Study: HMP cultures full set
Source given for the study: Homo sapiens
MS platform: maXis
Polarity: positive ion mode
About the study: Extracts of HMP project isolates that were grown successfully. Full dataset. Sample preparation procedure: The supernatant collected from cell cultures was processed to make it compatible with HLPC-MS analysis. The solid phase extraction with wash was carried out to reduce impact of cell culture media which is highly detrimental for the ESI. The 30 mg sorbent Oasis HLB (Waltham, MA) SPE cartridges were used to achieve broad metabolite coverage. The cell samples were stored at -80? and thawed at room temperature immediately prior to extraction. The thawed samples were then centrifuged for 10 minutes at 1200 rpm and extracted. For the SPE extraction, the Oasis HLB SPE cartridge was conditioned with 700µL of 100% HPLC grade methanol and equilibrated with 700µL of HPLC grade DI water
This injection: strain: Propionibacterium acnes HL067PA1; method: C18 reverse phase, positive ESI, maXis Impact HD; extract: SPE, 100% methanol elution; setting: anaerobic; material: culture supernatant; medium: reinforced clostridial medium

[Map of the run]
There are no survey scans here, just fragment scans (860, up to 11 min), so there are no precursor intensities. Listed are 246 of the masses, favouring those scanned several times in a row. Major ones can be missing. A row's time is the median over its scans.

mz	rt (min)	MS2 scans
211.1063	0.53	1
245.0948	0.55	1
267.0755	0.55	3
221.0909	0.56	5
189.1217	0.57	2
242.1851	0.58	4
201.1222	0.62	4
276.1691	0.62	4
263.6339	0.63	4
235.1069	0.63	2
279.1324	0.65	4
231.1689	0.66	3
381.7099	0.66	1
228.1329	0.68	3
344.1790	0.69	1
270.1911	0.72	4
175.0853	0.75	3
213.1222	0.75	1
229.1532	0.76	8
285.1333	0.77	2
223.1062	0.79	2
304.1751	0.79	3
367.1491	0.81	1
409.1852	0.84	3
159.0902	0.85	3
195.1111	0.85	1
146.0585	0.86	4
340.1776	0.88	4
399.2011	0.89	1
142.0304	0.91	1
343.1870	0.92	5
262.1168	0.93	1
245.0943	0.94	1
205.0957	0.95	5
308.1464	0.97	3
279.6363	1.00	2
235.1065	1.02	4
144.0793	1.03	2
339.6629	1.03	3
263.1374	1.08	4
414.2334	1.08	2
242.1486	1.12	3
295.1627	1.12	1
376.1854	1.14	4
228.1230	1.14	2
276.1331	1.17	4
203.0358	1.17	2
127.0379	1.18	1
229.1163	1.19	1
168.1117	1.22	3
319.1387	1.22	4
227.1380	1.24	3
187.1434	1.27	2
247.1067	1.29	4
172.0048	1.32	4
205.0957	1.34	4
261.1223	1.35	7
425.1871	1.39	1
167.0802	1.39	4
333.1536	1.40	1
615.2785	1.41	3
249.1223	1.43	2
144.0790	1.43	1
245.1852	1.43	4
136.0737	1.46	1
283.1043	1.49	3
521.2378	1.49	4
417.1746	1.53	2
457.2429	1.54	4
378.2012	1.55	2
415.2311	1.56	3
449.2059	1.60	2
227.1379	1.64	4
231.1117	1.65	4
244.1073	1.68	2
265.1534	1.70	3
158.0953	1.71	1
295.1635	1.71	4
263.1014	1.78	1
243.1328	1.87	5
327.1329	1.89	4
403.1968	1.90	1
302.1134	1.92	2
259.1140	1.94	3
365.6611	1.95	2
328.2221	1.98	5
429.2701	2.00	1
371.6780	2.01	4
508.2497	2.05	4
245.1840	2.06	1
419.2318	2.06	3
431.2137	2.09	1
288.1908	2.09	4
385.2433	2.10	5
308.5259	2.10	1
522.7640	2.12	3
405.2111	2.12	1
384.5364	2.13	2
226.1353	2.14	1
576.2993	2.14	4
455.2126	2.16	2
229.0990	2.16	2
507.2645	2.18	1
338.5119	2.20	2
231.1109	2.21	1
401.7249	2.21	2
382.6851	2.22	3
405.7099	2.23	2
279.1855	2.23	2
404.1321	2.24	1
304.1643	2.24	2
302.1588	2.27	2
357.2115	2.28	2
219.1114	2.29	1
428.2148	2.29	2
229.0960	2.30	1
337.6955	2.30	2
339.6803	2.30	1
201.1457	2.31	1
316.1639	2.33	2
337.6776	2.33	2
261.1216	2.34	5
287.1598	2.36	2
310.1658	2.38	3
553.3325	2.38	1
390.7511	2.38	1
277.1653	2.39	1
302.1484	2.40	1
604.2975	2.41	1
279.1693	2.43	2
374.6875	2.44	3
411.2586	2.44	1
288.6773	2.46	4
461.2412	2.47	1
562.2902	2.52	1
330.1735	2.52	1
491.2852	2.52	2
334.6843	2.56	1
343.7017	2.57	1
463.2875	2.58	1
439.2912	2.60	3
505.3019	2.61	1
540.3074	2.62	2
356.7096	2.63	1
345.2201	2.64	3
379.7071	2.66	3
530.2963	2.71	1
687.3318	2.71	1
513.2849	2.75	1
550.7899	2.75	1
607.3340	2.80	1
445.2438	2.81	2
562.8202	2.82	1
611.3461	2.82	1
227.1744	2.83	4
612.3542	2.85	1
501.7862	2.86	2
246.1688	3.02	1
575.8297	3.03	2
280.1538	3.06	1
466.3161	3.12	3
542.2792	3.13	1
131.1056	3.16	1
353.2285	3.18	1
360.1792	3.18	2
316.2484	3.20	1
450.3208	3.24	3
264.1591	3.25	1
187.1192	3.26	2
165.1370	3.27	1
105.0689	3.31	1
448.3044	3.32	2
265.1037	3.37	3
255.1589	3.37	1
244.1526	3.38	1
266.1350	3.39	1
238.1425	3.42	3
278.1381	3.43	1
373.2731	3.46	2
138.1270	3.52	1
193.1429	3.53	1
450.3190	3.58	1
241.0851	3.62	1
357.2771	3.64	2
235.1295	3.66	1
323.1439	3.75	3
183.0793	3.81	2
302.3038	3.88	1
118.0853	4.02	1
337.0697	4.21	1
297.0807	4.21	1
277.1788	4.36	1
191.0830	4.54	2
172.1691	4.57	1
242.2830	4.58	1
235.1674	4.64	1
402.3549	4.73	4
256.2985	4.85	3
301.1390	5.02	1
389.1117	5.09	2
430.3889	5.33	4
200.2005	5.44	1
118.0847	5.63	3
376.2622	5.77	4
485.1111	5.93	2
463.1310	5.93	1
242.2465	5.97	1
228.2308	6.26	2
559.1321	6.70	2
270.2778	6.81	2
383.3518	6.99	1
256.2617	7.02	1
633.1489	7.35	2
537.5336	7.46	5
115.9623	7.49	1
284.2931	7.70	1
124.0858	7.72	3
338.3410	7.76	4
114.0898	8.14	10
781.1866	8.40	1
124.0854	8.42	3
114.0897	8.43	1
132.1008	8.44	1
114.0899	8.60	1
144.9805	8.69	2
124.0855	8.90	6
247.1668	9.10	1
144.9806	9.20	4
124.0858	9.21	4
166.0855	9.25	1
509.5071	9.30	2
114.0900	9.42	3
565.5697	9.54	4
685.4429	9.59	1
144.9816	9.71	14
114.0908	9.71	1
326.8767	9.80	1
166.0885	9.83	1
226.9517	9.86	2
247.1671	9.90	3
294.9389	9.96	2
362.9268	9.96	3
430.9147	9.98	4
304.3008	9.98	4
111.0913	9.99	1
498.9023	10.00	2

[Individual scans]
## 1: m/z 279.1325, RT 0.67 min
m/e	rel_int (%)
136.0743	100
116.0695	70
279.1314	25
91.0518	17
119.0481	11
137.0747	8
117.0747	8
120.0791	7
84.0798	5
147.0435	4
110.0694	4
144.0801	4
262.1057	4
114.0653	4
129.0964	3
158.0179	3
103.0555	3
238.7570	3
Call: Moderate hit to tyrosyl-proline, NC(Cc1ccc(O)cc1)C(=O)N1CCCC1C(=O)O; C14H18N2O4 as [M+H]+. The formula is firmer than the structure. Compound class: Carboxylic acids and derivatives.
Peaks: 279.1314 = C14H19N2O4+ precursor; 262.1057 = C14H16NO4+ loss of NH3; 147.0435 = C9H7O2+; 136.0743 = C8H10NO+; 119.0481 = C8H7O+; 116.0695 = C5H10NO2+; 84.0798 = C5H10N+

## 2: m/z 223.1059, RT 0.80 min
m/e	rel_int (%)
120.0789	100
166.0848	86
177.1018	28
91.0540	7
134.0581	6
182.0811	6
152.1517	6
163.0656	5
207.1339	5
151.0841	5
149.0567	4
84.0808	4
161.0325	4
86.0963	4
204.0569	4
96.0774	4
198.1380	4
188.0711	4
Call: Likely Glycyl-phenylalanine, NCC(=O)NC(Cc1ccccc1)C(=O)O or a close isomer (C11H14N2O3, [M+H]+). Likely class: Carboxylic acids and derivatives.
Peaks: 182.0811 = C9H12NO3+ loss of C2H3N; 177.1018 = C10H13N2O+ loss of CH2O2; 166.0848 = C9H12NO2+ loss of C2H3NO; 91.0540 = C7H7+; 84.0808 = C5H10N+

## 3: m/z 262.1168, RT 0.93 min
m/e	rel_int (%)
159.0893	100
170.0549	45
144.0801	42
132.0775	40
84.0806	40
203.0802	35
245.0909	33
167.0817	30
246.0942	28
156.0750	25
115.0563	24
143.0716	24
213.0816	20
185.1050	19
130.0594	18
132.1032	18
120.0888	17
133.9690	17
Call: Likely Trp-gly, NC(Cc1c[nH]c2ccccc12)C(=O)NCC(=O)O or a close isomer (C13H15N3O3, [M+H]+).
Peaks: 245.0909 = C13H13N2O3+ loss of NH3; 203.0802 = C11H11N2O2+ loss of C2H5NO; 170.0549 = C6H8N3O3+ loss of C7H8; 167.0817 = C8H11N2O2+ loss of C5H5NO; 144.0801 = C10H10N+; 143.0716 = C10H9N+•; 84.0806 = C5H10N+
Possible structures for C13H15N3O3 [M+H]+ (probability): 43% Trp-gly, NC(Cc1c[nH]c2ccccc12)C(=O)NCC(=O)O; 15% Glycyl-tryptophan, NCC(=O)NC(Cc1c[nH]c2ccccc12)C(=O)O; 42% other

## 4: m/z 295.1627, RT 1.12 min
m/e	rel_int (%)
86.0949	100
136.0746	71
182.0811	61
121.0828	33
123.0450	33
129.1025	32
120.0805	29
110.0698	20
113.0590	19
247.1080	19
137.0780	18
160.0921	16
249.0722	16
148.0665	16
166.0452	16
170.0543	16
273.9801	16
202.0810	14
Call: Tentatively H-Leu-Tyr-OH, CC(C)CC(N)C(=O)NC(Cc1ccc(O)cc1)C(=O)O or a related isomer (C15H22N2O4, [M+H]+). A better scan would help confirm this.
Peaks: 247.1080 = C13H15N2O3+; 182.0811 = C9H12NO3+; 136.0746 = C8H10NO+; 129.1025 = C6H13N2O+; 113.0590 = C6H9O2+; 86.0949 = C5H12N+

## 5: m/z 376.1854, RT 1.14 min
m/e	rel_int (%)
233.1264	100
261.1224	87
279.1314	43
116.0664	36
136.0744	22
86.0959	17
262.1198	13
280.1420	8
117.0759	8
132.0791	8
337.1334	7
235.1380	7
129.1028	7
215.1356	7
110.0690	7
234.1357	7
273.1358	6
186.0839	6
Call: Likely Pro-Tyr-Pro, O=C(NC(Cc1ccc(O)cc1)C(=O)N1CCCC1C(=O)O)C1CCCN1 or a close isomer (C19H25N3O5, [M+H]+).
Peaks: 280.1420 = C17H18N3O+; 279.1314 = C14H19N2O4+ loss of C5H7NO; 261.1224 = C14H17N2O3+; 233.1264 = C13H17N2O2+; 136.0744 = C8H10NO+; 129.1028 = C6H13N2O+; 86.0959 = C5H12N+

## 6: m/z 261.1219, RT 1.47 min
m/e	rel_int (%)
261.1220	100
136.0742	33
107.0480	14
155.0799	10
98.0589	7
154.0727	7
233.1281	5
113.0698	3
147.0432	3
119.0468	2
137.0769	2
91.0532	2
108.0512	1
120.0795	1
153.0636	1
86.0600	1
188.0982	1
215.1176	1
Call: Level 3: C14H16N2O3 | [M+H]+ | cyclo(tyrosyl-prolyl) or isomer | C12CCCN1C(=O)C(Cc1ccc(O)cc1)N=C2O. Class: Organic acids and derivatives > Carboxylic acids and derivatives.
Peaks: 261.1220 = C14H17N2O3+ precursor; 233.1281 = C13H17N2O2+ loss of CO; 155.0799 = C7H11N2O2+; 154.0727 = C7H10N2O2+•; 147.0432 = C9H7O2+; 136.0742 = C8H10NO+; 113.0698 = C5H9N2O+; 107.0480 = C7H7O+; 98.0589 = C5H8NO+; 91.0532 = C7H7+

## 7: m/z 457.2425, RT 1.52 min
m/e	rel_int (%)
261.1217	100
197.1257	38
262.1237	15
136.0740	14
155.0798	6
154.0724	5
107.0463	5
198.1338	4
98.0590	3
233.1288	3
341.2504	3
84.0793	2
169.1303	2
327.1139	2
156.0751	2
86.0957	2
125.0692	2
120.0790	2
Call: Tentatively Mabetailiamide, CC(C)C1NC(=O)C2CCCN2C(=O)C(Cc2ccc(O)cc2)NC(=O)C2CCCN2C1=O or a related isomer (C24H32N4O5, [M+H]+).
Peaks: 261.1217 = C14H17N2O3+; 136.0740 = C6H8N4+•

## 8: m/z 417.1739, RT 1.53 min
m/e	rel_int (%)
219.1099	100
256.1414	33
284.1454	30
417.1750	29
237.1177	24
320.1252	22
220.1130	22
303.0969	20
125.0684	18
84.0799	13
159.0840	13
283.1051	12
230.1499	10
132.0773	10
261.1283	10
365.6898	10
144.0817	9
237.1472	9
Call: Tentatively O=C(O)CC(NC(=O)C(Cc1c[nH]c2ccccc12)NC(=O)C1CCCN1)C(=O)O or a related isomer (C20H24N4O6, [M+H]+). A better scan would help confirm this.
Peaks: 417.1750 = C20H25N4O6+ precursor; 303.0969 = C15H15N2O5+; 284.1454 = C12H20N4O4+•; 283.1051 = C16H15N2O3+; 256.1414 = C12H20N2O4+•; 237.1472 = C14H21O3+; 237.1177 = C7H17N4O5+; 230.1499 = C10H20N3O3+; 132.0773 = C4H10N3O2+; 84.0799 = C5H10N+

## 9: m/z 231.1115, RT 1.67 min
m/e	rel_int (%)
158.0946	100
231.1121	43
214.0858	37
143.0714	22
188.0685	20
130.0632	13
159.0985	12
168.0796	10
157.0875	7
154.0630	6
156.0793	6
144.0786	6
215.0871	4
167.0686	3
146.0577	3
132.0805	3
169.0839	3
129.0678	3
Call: [M+H]+, C13H14N2O2, c12[nH]c3ccccc3c1CC(C(=O)O)NC2C, Tetrahydroharman-3-carboxylic acid [level 2] Isomers are not excluded.
Peaks: 231.1121 = C13H15N2O2+ precursor; 214.0858 = C13H12NO2+ loss of NH3; 168.0796 = C12H10N+ loss of CH5NO2; 156.0793 = C11H10N+ loss of C2H5NO2; 143.0714 = C10H9N+•; 132.0805 = C9H10N+ loss of C4H5NO2

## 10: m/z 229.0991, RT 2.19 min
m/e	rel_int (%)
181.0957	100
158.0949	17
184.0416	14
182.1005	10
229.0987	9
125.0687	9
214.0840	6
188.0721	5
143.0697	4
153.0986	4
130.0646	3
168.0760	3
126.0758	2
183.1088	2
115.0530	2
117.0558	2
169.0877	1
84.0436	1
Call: Tentatively cyclo(methionylpropyl), CSCCC1NC(=O)C2CCCN2C1=O or a related isomer (C10H16N2O2S, [M+H]+). Likely class: Carboxylic acids and derivatives.
Peaks: 229.0987 = C10H17N2O2S+ precursor; 188.0721 = C8H14NO2S+ loss of C2H3N; 184.0416 = C8H10NO2S+ loss of C2H7N; 181.0957 = C9H13N2O2+ loss of CH4S

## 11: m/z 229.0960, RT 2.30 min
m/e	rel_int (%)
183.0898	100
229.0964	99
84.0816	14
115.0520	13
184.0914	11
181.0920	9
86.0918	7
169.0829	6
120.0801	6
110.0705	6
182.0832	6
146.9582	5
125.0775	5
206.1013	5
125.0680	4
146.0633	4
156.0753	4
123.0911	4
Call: Tentatively CC1=NC(C(=O)O)Cc2c1[nH]c1ccccc21 (C13H12N2O2, [M+H]+). A better scan would help confirm this.
Peaks: 229.0964 = C13H13N2O2+ precursor; 183.0898 = C12H11N2+ loss of CH2O2
Possible structures for C13H12N2O2 [M+H]+ (probability): 66% CC1=NC(C(=O)O)Cc2c1[nH]c1ccccc21; 34% other

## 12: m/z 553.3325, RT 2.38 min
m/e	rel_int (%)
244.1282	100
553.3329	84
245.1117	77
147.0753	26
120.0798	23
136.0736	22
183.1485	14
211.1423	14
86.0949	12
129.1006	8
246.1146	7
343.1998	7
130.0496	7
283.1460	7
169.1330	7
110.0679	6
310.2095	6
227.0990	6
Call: Tentatively CC(C)CC(N)C(=O)N1CCCC1C(=O)NC(C(=O)N1CCCC1C(=O)NC(CCC(N)=O)C(=O)O)C(C)C or a related isomer (C26H44N6O7, [M+H]+).
Peaks: 553.3329 = C26H45N6O7+ precursor; 343.1998 = C20H27N2O3+; 283.1460 = C22H19+; 245.1117 = C10H17N2O5+; 244.1282 = C10H18N3O4+; 227.0990 = C5H15N4O6+; 183.1485 = C10H19N2O+; 169.1330 = C9H17N2O+; 147.0753 = C5H11N2O3+; 130.0496 = C5H8NO3+

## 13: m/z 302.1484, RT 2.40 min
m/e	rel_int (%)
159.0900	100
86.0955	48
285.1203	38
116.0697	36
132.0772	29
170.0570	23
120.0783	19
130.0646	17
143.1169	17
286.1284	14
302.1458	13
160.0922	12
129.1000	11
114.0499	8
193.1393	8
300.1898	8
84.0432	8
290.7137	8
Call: Tentatively trp-pro, NC(Cc1c[nH]c2ccccc12)C(=O)N1CCCC1C(=O)O or a related isomer (C16H19N3O3, [M+H]+). Likely class: Carboxylic acids and derivatives.
Peaks: 302.1458 = C16H20N3O3+ precursor; 286.1284 = C16H18N2O3+•; 285.1203 = C16H17N2O3+ loss of NH3; 159.0900 = C10H11N2+; 143.1169 = C7H15N2O+; 132.0772 = C4H10N3O2+; 130.0646 = C9H8N+; 116.0697 = C5H10NO2+; 86.0955 = C5H12N+; 84.0432 = C4H6NO+
Possible structures for C16H19N3O3 [M+H]+ (probability): 43% trp-pro, NC(Cc1c[nH]c2ccccc12)C(=O)N1CCCC1C(=O)O; 7% NC(Cc1cc2ccccc2[nH]1)C(=O)N1CCCC1C(=O)O; 50% other

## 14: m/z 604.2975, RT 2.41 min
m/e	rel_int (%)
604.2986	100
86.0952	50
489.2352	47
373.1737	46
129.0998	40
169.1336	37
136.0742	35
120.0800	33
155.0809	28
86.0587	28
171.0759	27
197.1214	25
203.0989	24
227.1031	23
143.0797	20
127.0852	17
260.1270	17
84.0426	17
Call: Tentatively beta-casochemotide-1, CC(C)C(NC(=O)C1CCCN1C(=O)C(N)Cc1ccc(O)cc1)C(=O)NC(CCC(=O)O)C(=O)N1CCCC1C(=O)O or a related isomer (C29H41N5O9, [M+H]+). A better scan would help confirm this.
Peaks: 604.2986 = C29H42N5O9+ precursor; 489.2352 = C24H33N4O7+; 373.1737 = C20H25N2O5+; 260.1270 = C15H18NO3+; 227.1031 = C10H15N2O4+; 171.0759 = C7H11N2O3+; 169.1336 = C9H17N2O+; 155.0809 = C7H11N2O2+; 86.0952 = C5H12N+
Possible structures for C29H41N5O9 [M+H]+ (probability): 23% beta-casochemotide-1, CC(C)C(NC(=O)C1CCCN1C(=O)C(N)Cc1ccc(O)cc1)C(=O)NC(CCC(=O)O)C(=O)N1CCCC1C(=O)O; 77% other

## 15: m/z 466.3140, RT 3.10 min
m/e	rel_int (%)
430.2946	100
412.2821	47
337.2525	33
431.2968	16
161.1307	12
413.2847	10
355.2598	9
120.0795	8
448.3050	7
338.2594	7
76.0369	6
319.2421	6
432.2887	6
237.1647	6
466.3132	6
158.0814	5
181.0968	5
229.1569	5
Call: C26H43NO6, [M+H]+: glycohyocholic acid or an isomer (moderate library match). CC(CCC(=O)NCC(=O)O)C1CCC2C3C(O)C(O)C4CC(O)CCC4(C)C3CCC12C. Belongs to Lipids and lipid-like molecules > Steroids and steroid derivatives.
Peaks: 466.3132 = C26H44NO6+ precursor; 448.3050 = C26H42NO5+ loss of H2O; 430.2946 = C26H40NO4+ loss of 2 H2O; 412.2821 = C26H38NO3+ loss of 3 H2O; 355.2598 = C24H35O2+; 337.2525 = C24H33O+; 319.2421 = C24H31+

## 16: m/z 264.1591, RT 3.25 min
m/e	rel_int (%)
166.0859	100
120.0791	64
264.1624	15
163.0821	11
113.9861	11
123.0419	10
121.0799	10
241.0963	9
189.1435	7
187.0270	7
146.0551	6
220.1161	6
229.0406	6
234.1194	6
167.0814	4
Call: Tentatively Phe-C6:0, CCCCCC(=O)NC(Cc1ccccc1)C(=O)O (C15H21NO3, [M+H]+).
Peaks: 166.0859 = C9H12NO2+ loss of C6H10O
Possible structures for C15H21NO3 [M+H]+ (probability): 52% Phe-C6:0, CCCCCC(=O)NC(Cc1ccccc1)C(=O)O; 28% 2-(4-methylpentanoylamino)-3-phenylpropanoic acid, CC(C)CCC(=O)NC(Cc1ccccc1)C(=O)O; 20% other

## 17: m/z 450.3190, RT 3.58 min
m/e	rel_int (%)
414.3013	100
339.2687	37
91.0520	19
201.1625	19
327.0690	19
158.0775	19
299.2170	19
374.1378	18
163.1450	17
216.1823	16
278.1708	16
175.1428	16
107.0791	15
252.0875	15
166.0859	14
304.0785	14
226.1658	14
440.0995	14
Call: Tentatively glycodeoxycholic acid, CC(CCC(=O)NCC(=O)O)C1CCC2C3CCC4CC(O)CCC4(C)C3CC(O)C12C or a related isomer (C26H43NO5, [M+H]+). Much of the strong signal is not assigned to this ion.

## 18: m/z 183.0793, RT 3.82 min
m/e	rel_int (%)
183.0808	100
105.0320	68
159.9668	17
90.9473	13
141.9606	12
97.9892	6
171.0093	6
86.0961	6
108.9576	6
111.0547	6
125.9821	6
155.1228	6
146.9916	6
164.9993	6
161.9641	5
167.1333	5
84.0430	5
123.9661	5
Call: Likely Benzophenone, O=C(c1ccccc1)c1ccccc1 (C13H10O, [M+H]+). Likely class: Benzene and substituted derivatives. A better scan would help confirm this.
Peaks: 183.0808 = C13H11O+ precursor; 105.0320 = C7H5O+ benzoyl
Possible structures for C13H10O [M+H]+ (probability): 85% Benzophenone, O=C(c1ccccc1)c1ccccc1; 15% other

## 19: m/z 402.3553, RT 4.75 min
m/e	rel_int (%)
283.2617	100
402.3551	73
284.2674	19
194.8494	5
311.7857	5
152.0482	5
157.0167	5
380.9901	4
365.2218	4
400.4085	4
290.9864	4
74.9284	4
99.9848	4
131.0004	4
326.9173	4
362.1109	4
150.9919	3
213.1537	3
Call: Tentatively 2-hexadecanoyloxyethyl-bis(2-hydroxyethyl)-methylazanium, CCCCCCCCCCCCCCCC(=O)OCC[N+](C)(CCO)CCO or a related isomer (C23H48NO4, [M]+). A better scan would help confirm this.
Peaks: 402.3551 = C23H48NO4+ precursor; 283.2617 = C18H35O2+

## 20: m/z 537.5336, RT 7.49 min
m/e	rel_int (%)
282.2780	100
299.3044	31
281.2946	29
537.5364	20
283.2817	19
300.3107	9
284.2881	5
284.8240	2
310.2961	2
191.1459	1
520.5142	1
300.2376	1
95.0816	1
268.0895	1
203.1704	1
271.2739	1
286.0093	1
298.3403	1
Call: Tentatively N-[2-(hexadecanoylamino)ethyl]hexadecanamide, CCCCCCCCCCCCCCCC(=O)NCCNC(=O)CCCCCCCCCCCCCCC or a related isomer (C34H68N2O2, [M+H]+).
Peaks: 537.5364 = C34H69N2O2+ precursor; 299.3044 = C18H39N2O+; 282.2780 = C18H36NO+; 281.2946 = C18H37N2+

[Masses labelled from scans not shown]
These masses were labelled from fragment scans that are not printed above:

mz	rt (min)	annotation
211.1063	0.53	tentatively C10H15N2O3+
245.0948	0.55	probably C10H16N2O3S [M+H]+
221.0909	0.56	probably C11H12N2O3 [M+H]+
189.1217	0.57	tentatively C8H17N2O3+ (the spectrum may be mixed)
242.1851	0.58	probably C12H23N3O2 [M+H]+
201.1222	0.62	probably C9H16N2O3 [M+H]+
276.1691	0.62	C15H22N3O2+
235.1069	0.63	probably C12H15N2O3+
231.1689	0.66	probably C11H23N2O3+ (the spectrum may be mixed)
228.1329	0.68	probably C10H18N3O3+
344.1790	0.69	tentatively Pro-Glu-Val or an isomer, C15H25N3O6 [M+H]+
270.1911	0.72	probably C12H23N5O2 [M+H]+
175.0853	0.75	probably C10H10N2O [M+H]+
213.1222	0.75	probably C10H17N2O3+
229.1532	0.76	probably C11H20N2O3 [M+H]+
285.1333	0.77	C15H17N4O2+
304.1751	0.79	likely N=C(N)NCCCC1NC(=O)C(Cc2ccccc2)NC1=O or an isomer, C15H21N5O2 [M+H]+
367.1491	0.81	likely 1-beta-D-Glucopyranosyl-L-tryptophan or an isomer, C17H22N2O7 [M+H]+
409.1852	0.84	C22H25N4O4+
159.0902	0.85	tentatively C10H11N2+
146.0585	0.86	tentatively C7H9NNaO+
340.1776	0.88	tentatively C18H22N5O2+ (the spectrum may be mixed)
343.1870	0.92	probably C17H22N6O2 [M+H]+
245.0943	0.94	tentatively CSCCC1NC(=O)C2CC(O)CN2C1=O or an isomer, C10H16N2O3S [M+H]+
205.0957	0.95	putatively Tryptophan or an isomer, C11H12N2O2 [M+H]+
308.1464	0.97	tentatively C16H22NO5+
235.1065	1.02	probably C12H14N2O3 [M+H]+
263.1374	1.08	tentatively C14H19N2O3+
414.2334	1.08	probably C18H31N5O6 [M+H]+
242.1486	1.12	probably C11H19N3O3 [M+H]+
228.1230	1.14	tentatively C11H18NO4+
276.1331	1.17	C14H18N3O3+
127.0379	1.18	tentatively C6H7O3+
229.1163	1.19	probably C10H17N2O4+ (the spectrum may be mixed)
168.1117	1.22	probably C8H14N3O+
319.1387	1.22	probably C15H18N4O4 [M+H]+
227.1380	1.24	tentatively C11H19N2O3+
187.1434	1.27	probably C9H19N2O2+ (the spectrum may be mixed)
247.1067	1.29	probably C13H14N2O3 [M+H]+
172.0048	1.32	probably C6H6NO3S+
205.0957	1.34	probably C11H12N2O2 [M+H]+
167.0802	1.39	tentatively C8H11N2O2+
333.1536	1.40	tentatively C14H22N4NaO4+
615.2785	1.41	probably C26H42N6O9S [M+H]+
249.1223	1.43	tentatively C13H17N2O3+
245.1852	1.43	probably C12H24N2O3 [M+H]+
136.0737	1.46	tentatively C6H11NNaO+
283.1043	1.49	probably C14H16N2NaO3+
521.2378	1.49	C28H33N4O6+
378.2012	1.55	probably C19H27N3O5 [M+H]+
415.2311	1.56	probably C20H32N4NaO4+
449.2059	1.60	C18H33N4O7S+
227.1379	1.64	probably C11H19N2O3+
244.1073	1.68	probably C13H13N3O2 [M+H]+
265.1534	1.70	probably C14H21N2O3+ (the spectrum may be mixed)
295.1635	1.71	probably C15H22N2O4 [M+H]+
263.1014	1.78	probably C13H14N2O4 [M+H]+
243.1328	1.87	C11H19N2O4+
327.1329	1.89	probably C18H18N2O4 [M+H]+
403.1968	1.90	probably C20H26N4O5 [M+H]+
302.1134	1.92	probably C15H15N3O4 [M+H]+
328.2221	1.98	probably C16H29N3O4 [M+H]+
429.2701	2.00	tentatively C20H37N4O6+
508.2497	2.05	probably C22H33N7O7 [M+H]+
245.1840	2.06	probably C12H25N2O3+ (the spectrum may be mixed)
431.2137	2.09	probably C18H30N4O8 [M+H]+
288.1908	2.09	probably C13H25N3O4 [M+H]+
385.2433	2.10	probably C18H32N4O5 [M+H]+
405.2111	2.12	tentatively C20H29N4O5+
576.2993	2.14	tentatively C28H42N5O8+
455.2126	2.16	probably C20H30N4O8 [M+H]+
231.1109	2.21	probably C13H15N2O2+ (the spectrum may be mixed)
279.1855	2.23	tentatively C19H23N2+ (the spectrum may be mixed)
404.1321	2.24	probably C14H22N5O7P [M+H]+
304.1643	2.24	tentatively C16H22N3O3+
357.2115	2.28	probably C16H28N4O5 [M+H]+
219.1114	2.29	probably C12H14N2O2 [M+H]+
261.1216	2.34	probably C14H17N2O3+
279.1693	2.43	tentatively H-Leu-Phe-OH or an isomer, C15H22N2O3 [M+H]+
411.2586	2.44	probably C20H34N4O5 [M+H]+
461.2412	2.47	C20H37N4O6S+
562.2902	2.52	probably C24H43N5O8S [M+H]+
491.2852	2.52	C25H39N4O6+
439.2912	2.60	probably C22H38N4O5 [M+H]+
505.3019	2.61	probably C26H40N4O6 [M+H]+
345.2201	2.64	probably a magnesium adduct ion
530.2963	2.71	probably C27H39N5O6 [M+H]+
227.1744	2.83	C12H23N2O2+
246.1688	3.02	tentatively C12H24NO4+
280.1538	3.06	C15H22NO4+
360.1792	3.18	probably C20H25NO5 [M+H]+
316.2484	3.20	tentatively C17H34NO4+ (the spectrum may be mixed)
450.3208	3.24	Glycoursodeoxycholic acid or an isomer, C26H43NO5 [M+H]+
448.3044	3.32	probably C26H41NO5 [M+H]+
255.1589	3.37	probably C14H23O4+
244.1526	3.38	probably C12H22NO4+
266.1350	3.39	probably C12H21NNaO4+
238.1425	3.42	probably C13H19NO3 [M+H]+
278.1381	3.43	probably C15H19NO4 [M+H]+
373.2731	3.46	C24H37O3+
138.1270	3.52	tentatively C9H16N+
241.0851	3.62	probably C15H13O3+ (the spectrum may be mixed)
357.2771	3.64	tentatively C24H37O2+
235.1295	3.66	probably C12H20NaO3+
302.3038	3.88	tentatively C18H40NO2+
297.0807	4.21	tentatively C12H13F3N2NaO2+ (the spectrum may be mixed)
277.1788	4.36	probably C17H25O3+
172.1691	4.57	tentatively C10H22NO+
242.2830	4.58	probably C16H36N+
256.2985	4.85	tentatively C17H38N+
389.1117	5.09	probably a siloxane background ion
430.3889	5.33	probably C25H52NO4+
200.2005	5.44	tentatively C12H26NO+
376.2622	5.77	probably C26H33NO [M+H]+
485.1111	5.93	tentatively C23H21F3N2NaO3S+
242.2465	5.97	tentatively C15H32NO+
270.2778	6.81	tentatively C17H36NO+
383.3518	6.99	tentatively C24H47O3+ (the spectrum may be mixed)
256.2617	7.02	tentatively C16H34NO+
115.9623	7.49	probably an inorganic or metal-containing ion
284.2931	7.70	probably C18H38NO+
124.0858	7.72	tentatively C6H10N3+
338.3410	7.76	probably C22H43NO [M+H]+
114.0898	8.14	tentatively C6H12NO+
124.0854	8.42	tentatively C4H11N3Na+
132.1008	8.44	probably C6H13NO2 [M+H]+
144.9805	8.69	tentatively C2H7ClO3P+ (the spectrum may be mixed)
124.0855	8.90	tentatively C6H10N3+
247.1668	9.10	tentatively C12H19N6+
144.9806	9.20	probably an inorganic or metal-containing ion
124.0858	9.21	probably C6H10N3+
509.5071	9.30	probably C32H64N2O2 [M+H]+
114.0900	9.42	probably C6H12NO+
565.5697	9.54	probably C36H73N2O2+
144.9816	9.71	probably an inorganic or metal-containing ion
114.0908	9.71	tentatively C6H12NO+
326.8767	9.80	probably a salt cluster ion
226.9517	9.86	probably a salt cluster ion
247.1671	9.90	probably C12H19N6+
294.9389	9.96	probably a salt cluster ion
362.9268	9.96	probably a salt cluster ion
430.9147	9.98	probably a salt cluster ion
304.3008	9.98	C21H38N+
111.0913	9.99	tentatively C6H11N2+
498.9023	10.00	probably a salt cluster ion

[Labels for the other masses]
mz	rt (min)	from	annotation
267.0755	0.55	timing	probably [M+Na]+ of the molecule that gives 245.0948 (C10H16N2O3S)
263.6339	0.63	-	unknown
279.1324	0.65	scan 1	tentatively tyrosyl-proline or an isomer, C14H18N2O4 [M+H]+
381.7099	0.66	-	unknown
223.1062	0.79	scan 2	likely Glycyl-phenylalanine or an isomer, C11H14N2O3 [M+H]+
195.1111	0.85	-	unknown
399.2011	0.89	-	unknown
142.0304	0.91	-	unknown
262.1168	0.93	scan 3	likely Trp-gly or an isomer, C13H15N3O3 [M+H]+
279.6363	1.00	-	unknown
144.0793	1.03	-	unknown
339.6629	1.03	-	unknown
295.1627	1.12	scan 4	tentatively H-Leu-Tyr-OH or an isomer, C15H22N2O4 [M+H]+
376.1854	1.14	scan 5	likely Pro-Tyr-Pro or an isomer, C19H25N3O5 [M+H]+
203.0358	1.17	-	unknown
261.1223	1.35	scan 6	tentatively cyclo(tyrosyl-prolyl) or an isomer, C14H16N2O3 [M+H]+
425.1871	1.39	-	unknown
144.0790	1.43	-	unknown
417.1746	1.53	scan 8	tentatively O=C(O)CC(NC(=O)C(Cc1c[nH]c2ccccc12)NC(=O)C1CCCN1)C(=O)O or an isomer, C20H24N4O6 [M+H]+
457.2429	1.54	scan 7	tentatively Mabetailiamide or an isomer, C24H32N4O5 [M+H]+
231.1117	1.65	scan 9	putatively Tetrahydroharman-3-carboxylic acid, C13H14N2O2 [M+H]+
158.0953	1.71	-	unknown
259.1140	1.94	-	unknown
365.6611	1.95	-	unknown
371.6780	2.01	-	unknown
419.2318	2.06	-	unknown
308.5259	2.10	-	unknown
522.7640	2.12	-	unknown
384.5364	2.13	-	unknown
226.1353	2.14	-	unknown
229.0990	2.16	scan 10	tentatively cyclo(methionylpropyl) or an isomer, C10H16N2O2S [M+H]+
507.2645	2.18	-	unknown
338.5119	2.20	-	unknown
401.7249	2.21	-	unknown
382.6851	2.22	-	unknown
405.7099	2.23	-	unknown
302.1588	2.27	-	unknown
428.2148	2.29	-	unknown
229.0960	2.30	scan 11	tentatively CC1=NC(C(=O)O)Cc2c1[nH]c1ccccc21, C13H12N2O2 [M+H]+
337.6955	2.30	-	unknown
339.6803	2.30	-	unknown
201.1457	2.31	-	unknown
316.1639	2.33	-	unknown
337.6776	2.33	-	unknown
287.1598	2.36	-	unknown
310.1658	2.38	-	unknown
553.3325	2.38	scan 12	tentatively CC(C)CC(N)C(=O)N1CCCC1C(=O)NC(C(=O)N1CCCC1C(=O)NC(CCC(N)=O)C(=O)O)C(C)C or an isomer, C26H44N6O7 [M+H]+
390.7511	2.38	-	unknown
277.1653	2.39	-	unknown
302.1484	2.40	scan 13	tentatively trp-pro or an isomer, C16H19N3O3 [M+H]+
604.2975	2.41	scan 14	tentatively beta-casochemotide-1 or an isomer, C29H41N5O9 [M+H]+
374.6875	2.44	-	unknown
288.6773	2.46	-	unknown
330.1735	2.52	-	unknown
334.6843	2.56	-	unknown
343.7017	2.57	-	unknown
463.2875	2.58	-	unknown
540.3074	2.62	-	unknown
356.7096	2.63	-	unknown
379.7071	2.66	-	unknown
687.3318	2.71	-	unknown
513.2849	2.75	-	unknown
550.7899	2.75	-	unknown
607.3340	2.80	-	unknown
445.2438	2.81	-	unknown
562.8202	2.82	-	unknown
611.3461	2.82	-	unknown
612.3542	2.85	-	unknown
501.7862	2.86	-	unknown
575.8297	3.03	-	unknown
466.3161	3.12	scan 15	tentatively glycohyocholic acid or an isomer, C26H43NO6 [M+H]+
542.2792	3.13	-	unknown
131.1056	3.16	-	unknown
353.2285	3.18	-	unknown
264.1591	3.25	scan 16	tentatively Phe-C6:0, C15H21NO3 [M+H]+
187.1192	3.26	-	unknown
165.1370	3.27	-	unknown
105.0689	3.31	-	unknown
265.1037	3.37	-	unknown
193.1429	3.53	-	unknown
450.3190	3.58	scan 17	tentatively glycodeoxycholic acid or an isomer, C26H43NO5 [M+H]+ (the spectrum may be mixed)
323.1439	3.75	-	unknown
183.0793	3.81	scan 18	likely Benzophenone, C13H10O [M+H]+, usually a lab contaminant
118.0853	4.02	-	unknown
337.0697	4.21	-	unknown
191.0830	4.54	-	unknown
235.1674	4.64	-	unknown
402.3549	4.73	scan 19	tentatively 2-hexadecanoyloxyethyl-bis(2-hydroxyethyl)-methylazanium or an isomer, C23H48NO4 [M]+, usually a lab contaminant
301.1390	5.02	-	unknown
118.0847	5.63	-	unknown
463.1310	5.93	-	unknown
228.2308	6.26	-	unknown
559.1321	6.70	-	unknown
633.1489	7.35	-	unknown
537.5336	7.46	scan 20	tentatively N-[2-(hexadecanoylamino)ethyl]hexadecanamide or an isomer, C34H68N2O2 [M+H]+, usually a lab contaminant
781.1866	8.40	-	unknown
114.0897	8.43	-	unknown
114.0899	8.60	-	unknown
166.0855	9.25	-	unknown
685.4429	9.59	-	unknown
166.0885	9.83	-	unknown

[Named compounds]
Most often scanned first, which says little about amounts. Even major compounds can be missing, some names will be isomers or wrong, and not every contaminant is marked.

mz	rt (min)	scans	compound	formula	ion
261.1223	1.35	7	tentatively cyclo(tyrosyl-prolyl) or an isomer	C14H16N2O3	[M+H]+
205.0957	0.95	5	putatively Tryptophan or an isomer	C11H12N2O2	[M+H]+
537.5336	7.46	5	tentatively N-[2-(hexadecanoylamino)ethyl]hexadecanamide or an isomer, usually a lab contaminant	C34H68N2O2	[M+H]+
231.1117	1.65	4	putatively Tetrahydroharman-3-carboxylic acid	C13H14N2O2	[M+H]+
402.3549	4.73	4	tentatively 2-hexadecanoyloxyethyl-bis(2-hydroxyethyl)-methylazanium or an isomer, usually a lab contaminant	C23H48NO4	[M]+
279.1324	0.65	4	tentatively tyrosyl-proline or an isomer	C14H18N2O4	[M+H]+
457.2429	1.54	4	tentatively Mabetailiamide or an isomer	C24H32N4O5	[M+H]+
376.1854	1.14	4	likely Pro-Tyr-Pro or an isomer	C19H25N3O5	[M+H]+
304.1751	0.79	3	likely N=C(N)NCCCC1NC(=O)C(Cc2ccccc2)NC1=O or an isomer	C15H21N5O2	[M+H]+
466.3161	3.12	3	tentatively glycohyocholic acid or an isomer	C26H43NO6	[M+H]+
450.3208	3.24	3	Glycoursodeoxycholic acid or an isomer	C26H43NO5	[M+H]+
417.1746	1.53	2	tentatively O=C(O)CC(NC(=O)C(Cc1c[nH]c2ccccc12)NC(=O)C1CCCN1)C(=O)O or an isomer	C20H24N4O6	[M+H]+
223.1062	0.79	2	likely Glycyl-phenylalanine or an isomer	C11H14N2O3	[M+H]+
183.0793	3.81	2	likely Benzophenone, usually a lab contaminant	C13H10O	[M+H]+
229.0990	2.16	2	tentatively cyclo(methionylpropyl) or an isomer	C10H16N2O2S	[M+H]+
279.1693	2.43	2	tentatively H-Leu-Phe-OH or an isomer	C15H22N2O3	[M+H]+
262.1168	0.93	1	likely Trp-gly or an isomer	C13H15N3O3	[M+H]+
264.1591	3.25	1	tentatively Phe-C6:0	C15H21NO3	[M+H]+
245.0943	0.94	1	tentatively CSCCC1NC(=O)C2CC(O)CN2C1=O or an isomer	C10H16N2O3S	[M+H]+
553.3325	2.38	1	tentatively CC(C)CC(N)C(=O)N1CCCC1C(=O)NC(C(=O)N1CCCC1C(=O)NC(CCC(N)=O)C(=O)O)C(C)C or an isomer	C26H44N6O7	[M+H]+
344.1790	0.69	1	tentatively Pro-Glu-Val or an isomer	C15H25N3O6	[M+H]+
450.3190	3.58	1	tentatively glycodeoxycholic acid or an isomer (the spectrum may be mixed)	C26H43NO5	[M+H]+
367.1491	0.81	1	likely 1-beta-D-Glucopyranosyl-L-tryptophan or an isomer	C17H22N2O7	[M+H]+
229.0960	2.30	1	tentatively CC1=NC(C(=O)O)Cc2c1[nH]c1ccccc21	C13H12N2O2	[M+H]+
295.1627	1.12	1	tentatively H-Leu-Tyr-OH or an isomer	C15H22N2O4	[M+H]+
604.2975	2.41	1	tentatively beta-casochemotide-1 or an isomer	C29H41N5O9	[M+H]+
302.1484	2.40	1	tentatively trp-pro or an isomer	C16H19N3O3	[M+H]+